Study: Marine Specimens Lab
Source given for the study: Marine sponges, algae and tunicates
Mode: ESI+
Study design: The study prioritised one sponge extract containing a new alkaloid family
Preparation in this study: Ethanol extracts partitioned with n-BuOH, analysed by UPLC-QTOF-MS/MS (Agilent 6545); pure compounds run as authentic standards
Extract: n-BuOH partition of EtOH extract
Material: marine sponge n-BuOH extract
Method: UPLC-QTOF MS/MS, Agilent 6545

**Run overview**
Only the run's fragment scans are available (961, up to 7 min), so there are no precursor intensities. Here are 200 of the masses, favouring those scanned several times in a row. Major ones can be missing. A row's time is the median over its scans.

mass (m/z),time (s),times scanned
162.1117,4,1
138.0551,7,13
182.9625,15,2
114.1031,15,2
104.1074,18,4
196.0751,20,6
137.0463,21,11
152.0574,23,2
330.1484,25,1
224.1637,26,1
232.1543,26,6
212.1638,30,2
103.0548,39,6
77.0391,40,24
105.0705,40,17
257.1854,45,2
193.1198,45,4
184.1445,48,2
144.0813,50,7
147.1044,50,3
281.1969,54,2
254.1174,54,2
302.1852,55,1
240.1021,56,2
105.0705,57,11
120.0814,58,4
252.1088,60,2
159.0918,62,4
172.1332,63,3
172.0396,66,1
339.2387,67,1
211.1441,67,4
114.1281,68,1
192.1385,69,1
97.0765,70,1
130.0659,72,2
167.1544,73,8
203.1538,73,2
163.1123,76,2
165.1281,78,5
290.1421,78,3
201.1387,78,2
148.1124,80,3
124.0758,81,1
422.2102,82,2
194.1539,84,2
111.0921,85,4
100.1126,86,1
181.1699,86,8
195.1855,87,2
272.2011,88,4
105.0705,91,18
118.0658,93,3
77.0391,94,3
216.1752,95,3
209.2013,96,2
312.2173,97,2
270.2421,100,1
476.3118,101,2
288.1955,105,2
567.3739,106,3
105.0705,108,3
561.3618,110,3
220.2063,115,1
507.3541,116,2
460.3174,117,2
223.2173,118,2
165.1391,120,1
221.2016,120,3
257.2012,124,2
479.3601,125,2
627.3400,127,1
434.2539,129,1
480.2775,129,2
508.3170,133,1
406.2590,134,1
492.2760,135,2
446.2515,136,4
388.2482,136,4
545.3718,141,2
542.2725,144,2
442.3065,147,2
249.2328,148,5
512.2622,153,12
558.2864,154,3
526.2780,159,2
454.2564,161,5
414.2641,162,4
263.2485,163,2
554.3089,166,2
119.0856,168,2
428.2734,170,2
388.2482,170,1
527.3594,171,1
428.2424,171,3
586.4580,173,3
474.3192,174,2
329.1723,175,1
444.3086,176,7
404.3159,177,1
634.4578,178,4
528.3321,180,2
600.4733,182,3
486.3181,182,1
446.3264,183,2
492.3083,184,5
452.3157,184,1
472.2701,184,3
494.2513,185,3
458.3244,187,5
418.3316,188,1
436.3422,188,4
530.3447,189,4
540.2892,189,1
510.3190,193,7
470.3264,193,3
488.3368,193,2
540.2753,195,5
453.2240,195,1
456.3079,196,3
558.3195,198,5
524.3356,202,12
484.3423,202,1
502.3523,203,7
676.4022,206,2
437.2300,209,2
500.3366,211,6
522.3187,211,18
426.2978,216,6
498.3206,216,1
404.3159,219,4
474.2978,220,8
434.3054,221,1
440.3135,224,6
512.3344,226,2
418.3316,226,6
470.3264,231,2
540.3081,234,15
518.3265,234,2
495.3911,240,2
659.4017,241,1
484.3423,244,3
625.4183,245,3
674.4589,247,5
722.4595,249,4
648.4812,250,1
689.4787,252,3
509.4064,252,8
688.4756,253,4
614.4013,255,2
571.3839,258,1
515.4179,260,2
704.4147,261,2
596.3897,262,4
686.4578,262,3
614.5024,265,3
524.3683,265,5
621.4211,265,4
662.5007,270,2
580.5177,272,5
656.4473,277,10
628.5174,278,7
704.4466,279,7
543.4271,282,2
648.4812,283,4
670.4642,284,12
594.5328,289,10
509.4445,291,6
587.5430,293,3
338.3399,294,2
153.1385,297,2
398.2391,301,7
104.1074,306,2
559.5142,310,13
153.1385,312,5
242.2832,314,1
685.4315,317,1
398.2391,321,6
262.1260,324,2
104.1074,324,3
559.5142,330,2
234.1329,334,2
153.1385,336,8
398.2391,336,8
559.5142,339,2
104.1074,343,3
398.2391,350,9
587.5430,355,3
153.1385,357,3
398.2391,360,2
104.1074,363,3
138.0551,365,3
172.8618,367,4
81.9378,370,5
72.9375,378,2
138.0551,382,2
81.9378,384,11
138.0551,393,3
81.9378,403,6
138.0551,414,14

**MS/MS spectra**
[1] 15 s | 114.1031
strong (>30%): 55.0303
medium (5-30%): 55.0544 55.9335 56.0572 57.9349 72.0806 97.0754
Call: C5H12N3+; most likely C5H11N3 as [M+H]+. No structure assigned. A better scan would help confirm this. Estimated probability 0.83.
Structure candidates for C5H11N3 [M+H]+, most likely first:
  0.10 N#CNCCCCN (in silico)
  0.09 pyrrolidine-1-carboximidamide, N=C(N)N1CCCC1
  0.81 not listed
Annotated peaks:
  97.0754: C5H9N2+
  72.0806: C4H10N+
  55.0544: C4H7+
  55.0303: C2H3N2+

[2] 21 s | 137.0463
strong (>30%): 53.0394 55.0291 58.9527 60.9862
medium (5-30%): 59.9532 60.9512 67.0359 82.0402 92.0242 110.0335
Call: C5H5N4O+; most likely C5H4N4O as [M+H]+. No structure assigned. Estimated probability 0.95.
Structure candidates for C5H4N4O [M+H]+, most likely first:
  0.29 Hypoxanthine, Oc1ncnc2nc[nH]c12
  0.21 Allopurinol, Oc1ncnc2n[nH]cc12
  0.06 8H-purin-2-ol, Oc1ncc2c(n1)=NCN=2
  0.04 1H-imidazo[4,5-d][1,2,6]oxadiazepine, C1=NOC=Nc2nc[nH]c21
  0.40 not listed
Annotated peaks:
  110.0335: C4H4N3O+
  92.0242: C4H2N3+
  82.0402: C3H4N3+
  55.0291: C2H3N2+

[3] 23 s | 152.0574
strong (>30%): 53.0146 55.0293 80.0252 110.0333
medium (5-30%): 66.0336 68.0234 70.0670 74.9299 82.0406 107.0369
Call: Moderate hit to guanine, c1nc2nc(N)nc(O)c2[nH]1; C5H5N5O as [M+H]+. The formula is firmer than the structure.
Annotated peaks:
  110.0333: C4H4N3O+
  82.0406: C3H4N3+
  80.0252: C3H2N3+
  55.0293: C2H3N2+
  53.0146: C2HN2+

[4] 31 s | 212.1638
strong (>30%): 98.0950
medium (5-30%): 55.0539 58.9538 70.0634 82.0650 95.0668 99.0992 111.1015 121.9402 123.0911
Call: C12H22NO2+; most likely C12H21NO2 as [M+H]+. No structure assigned. Estimated probability 0.84.
Annotated peaks:
  98.0950: C6H12N+
  82.0650: C5H8N+
  55.0539: C4H7+

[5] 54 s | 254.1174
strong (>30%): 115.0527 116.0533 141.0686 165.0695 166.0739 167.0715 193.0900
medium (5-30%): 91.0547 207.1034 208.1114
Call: C16H16NO2+; most likely C16H15NO2 as [M+H]+. No structure assigned. Estimated probability 0.92.
Annotated peaks:
  208.1114: C15H14N+
  165.0695: C13H9+
  141.0686: C11H9+
  115.0527: C9H7+
  91.0547: C7H7+

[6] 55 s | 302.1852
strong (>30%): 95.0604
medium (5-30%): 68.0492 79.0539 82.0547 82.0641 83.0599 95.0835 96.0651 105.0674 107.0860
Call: C17H24N3O2+; most likely C17H23N3O2 as [M+H]+. No structure assigned. Estimated probability 0.85.
Annotated peaks:
  107.0860: C8H11+
  95.0604: C5H7N2+
  83.0599: C4H7N2+
  82.0641: C5H8N+
  79.0539: C6H7+
  68.0492: C4H6N+

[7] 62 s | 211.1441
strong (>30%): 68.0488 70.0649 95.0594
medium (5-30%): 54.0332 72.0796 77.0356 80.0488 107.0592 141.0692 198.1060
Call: C11H19N2O2+; most likely C11H18N2O2 as [M+H]+. No structure assigned. Estimated probability 0.86.
Structure candidates for C11H18N2O2 [M+H]+, most likely first:
  0.10 Cyclo(proline-leucine), CC(C)CC1NC(=O)C2CCCN2C1=O
  0.90 not listed
Annotated peaks:
  107.0592: C6H7N2+
  95.0594: C5H7N2+
  80.0488: C5H6N+
  72.0796: C4H10N+
  70.0649: C4H8N+
  68.0488: C4H6N+
  54.0332: C3H4N+

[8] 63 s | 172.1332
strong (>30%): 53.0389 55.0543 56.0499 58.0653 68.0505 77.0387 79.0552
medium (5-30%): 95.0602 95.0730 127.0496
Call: C9H18NO2+; most likely C9H17NO2 as [M+H]+. No structure assigned. Estimated probability 0.83.
Annotated peaks:
  79.0552: C6H7+
  77.0387: C6H5+
  68.0505: C4H6N+
  58.0653: C3H8N+
  56.0499: C3H6N+
  55.0543: C4H7+
  53.0389: C4H5+

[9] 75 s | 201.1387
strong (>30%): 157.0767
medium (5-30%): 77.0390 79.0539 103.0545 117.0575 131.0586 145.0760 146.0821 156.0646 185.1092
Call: C13H17N2+; most likely C13H16N2 as [M+H]+. No structure assigned. Estimated probability 0.84.
Annotated peaks:
  157.0767: C10H9N2+
  145.0760: C9H9N2+
  103.0545: C8H7+
  79.0539: C6H7+
  77.0390: C6H5+

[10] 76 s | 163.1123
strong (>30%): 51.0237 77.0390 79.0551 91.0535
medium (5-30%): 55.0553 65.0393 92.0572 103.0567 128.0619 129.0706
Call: C11H15O+; most likely C11H14O as [M+H]+. No structure assigned. Estimated probability 0.80.
Annotated peaks:
  129.0706: C10H9+
  91.0535: C7H7+
  79.0551: C6H7+
  77.0390: C6H5+
  65.0393: C5H5+
  55.0553: C4H7+
  51.0237: C4H3+

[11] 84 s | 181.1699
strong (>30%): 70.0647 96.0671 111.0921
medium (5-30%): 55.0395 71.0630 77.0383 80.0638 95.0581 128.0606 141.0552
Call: C11H21N2+; most likely C11H20N2 as [M+H]+. No structure assigned. Estimated probability 0.83.
Annotated peaks:
  111.0921: C6H11N2+
  77.0383: C6H5+
  70.0647: C4H8N+

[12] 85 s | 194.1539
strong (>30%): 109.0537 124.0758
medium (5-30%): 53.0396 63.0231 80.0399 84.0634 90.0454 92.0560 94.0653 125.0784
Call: C12H20NO+; most likely C12H19NO as [M+H]+. No structure assigned.

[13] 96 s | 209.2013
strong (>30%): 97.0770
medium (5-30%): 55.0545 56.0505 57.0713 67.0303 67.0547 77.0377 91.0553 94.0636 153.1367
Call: C13H25N2+; most likely C13H24N2 as [M+H]+. No structure assigned. Estimated probability 0.90.
Annotated peaks:
  97.0770: C5H9N2+
  94.0636: C6H8N+
  91.0553: C7H7+
  77.0377: C6H5+
  67.0547: C5H7+
  67.0303: C3H3N2+
  57.0713: C4H9+
  56.0505: C3H6N+
  55.0545: C4H7+

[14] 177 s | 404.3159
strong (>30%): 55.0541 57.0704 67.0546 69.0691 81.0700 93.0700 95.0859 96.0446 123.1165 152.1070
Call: C25H42NO3+; most likely C25H41NO3 as [M+H]+. No structure assigned. Estimated probability 0.77.
Annotated peaks:
  152.1070: C9H14NO+
  123.1165: C9H15+
  96.0446: C5H6NO+
  95.0859: C7H11+
  93.0700: C7H9+
  81.0700: C6H9+
  69.0691: C5H9+
  67.0546: C5H7+
  57.0704: C4H9+
  55.0541: C4H7+

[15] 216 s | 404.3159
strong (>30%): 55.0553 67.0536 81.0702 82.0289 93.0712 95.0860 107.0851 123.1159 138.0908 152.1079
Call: C25H42NO3+; most likely C25H41NO3 as [M+H]+. No structure assigned. Estimated probability 0.77.
Annotated peaks:
  152.1079: C9H14NO+
  138.0908: C8H12NO+
  123.1159: C9H15+
  107.0851: C8H11+
  95.0860: C7H11+
  93.0712: C7H9+
  82.0289: C4H4NO+
  81.0702: C6H9+
  67.0536: C5H7+
  55.0553: C4H7+

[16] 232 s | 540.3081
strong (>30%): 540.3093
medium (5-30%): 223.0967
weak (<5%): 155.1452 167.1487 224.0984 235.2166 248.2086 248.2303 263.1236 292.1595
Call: C33H43NNaO4+; most likely C33H43NO4 as [M+Na]+. No structure assigned. This ion alone may not settle the call. Estimated probability 0.88.
Annotated peaks:
  540.3093: C33H43NNaO4+ (precursor)
  263.1236: C13H20NaO4+
  223.0967: C12H15O4+

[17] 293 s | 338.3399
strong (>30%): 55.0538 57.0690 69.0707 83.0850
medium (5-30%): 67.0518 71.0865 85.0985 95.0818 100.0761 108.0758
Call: C22H44NO+; most likely C22H43NO as [M+H]+. No structure assigned. Estimated probability 0.94. Class: Fatty Acyls.
Annotated peaks:
  100.0761: C5H10NO+
  83.0850: C6H11+
  71.0865: C5H11+
  69.0707: C5H9+
  57.0690: C4H9+
  55.0538: C4H7+

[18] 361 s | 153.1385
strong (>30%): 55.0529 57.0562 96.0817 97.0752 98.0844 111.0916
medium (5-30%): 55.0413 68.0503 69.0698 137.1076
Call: C9H16N2, [M+H]+: 1,8-Diazabicyclo[5.4.0]undec-7-ene or an isomer (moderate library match). C1CCC2=NCCCN2CC1.
Annotated peaks:
  137.1076: C8H13N2+
  111.0916: C6H11N2+
  97.0752: C5H9N2+
  96.0817: C6H10N+
  69.0698: C5H9+
  68.0503: C4H6N+
  55.0529: C4H7+

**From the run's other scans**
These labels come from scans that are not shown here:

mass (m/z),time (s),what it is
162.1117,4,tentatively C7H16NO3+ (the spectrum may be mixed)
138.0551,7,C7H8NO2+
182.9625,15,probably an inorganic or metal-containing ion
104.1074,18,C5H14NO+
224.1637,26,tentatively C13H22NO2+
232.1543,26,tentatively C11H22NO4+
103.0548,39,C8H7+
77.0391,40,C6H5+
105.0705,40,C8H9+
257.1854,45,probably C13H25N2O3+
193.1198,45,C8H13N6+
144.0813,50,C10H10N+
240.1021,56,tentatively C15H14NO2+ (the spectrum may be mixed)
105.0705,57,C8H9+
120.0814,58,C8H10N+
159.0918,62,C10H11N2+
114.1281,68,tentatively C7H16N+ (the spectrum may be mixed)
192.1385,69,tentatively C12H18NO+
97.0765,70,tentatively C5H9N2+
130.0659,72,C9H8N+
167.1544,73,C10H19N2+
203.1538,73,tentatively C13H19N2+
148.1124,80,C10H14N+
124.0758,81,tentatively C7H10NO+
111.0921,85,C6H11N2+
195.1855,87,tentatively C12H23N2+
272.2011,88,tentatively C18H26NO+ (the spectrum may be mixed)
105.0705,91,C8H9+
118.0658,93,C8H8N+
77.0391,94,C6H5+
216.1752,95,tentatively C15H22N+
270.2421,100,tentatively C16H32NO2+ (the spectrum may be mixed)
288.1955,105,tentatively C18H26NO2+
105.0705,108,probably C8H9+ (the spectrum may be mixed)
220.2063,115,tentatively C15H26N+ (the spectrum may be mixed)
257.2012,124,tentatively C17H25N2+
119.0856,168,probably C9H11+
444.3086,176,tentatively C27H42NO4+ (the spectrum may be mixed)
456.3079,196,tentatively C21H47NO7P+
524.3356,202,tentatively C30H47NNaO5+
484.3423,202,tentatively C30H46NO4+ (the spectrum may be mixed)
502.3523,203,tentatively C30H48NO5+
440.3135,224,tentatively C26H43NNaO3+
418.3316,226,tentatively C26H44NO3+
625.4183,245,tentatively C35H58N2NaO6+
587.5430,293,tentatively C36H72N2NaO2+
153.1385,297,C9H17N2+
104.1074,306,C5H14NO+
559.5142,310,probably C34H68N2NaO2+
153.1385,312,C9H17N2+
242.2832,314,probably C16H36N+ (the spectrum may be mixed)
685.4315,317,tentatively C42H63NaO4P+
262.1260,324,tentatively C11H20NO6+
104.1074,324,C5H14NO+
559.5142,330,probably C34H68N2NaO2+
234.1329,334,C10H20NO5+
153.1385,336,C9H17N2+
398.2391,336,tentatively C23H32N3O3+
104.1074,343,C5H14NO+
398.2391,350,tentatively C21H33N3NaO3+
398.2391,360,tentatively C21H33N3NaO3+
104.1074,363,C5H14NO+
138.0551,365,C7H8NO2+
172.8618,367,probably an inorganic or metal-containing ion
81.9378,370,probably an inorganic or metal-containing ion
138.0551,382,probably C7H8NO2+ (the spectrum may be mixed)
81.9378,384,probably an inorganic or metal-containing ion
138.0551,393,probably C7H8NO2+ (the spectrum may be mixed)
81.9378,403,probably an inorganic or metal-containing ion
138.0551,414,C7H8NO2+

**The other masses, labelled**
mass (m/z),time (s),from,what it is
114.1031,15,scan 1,probably C5H11N3 [M+H]+
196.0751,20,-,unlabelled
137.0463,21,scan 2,probably C5H4N4O [M+H]+
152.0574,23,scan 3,"tentatively guanine or an isomer, C5H5N5O [M+H]+"
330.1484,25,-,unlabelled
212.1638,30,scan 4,probably C12H21NO2 [M+H]+
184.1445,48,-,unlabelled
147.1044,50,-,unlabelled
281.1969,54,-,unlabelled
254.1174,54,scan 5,probably C16H15NO2 [M+H]+
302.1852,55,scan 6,probably C17H23N3O2 [M+H]+
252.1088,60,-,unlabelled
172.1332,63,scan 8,probably C9H17NO2 [M+H]+
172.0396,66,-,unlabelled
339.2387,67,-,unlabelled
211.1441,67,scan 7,probably C11H18N2O2 [M+H]+
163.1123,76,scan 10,probably C11H14O [M+H]+
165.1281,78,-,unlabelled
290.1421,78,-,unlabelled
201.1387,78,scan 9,probably C13H16N2 [M+H]+
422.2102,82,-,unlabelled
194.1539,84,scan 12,probably C12H19NO [M+H]+
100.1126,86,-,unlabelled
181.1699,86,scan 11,probably C11H20N2 [M+H]+
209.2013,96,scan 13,probably C13H24N2 [M+H]+
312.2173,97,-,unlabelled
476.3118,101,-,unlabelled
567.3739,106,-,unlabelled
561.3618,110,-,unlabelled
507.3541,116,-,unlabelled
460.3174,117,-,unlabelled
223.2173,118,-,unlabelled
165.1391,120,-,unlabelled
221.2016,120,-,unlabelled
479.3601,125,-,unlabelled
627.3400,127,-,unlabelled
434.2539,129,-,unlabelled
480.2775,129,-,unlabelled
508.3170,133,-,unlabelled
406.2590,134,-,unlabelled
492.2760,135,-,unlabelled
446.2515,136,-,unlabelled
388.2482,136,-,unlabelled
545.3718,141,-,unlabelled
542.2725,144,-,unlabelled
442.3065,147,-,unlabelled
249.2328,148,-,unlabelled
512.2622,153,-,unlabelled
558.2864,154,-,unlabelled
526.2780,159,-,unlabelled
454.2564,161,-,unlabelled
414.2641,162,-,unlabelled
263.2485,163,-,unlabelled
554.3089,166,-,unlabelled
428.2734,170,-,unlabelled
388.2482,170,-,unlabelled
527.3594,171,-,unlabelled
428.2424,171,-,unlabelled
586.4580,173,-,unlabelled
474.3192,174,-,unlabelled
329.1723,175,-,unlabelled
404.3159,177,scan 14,probably C25H41NO3 [M+H]+
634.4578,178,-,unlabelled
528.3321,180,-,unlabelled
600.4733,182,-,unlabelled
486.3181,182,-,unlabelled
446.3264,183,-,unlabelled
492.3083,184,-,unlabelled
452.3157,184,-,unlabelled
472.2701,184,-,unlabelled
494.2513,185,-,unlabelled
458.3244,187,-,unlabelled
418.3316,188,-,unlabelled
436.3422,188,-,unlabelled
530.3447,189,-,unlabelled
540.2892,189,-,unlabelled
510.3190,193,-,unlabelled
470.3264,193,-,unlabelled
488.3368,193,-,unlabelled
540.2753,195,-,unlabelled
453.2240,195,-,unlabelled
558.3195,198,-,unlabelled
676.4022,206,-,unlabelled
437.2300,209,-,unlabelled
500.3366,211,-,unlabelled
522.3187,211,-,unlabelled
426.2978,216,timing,probably [M+Na]+ of the molecule that gives 404.3159 (C25H41NO3)
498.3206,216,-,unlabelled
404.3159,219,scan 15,probably C25H41NO3 [M+H]+
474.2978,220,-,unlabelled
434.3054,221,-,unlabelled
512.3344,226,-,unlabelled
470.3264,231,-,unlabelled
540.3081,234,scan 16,probably C33H43NO4 [M+Na]+
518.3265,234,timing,probably [M+H]+ of the molecule that gives 540.3081 (C33H43NO4)
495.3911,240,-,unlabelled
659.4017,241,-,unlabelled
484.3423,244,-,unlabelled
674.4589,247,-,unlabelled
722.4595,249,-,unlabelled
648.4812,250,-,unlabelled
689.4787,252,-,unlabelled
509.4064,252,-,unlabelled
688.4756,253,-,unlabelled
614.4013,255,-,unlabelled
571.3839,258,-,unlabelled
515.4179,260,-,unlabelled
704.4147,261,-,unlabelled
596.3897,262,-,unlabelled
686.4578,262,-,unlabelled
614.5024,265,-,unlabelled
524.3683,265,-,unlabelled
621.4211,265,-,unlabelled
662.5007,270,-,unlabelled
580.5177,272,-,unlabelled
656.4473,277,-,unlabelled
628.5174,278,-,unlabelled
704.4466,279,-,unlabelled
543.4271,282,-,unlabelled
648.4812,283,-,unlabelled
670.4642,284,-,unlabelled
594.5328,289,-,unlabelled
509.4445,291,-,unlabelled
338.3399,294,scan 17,probably C22H43NO [M+H]+
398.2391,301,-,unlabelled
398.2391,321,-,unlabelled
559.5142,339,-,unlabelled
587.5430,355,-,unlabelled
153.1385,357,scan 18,"tentatively 1,8-Diazabicyclo[5.4.0]undec-7-ene or an isomer, C9H16N2 [M+H]+, usually a lab contaminant"
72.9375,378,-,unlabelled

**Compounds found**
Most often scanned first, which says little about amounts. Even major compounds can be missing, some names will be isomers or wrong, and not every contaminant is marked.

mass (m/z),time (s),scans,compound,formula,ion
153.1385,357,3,"tentatively 1,8-Diazabicyclo[5.4.0]undec-7-ene or an isomer, usually a lab contaminant",C9H16N2,[M+H]+
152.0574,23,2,tentatively guanine or an isomer,C5H5N5O,[M+H]+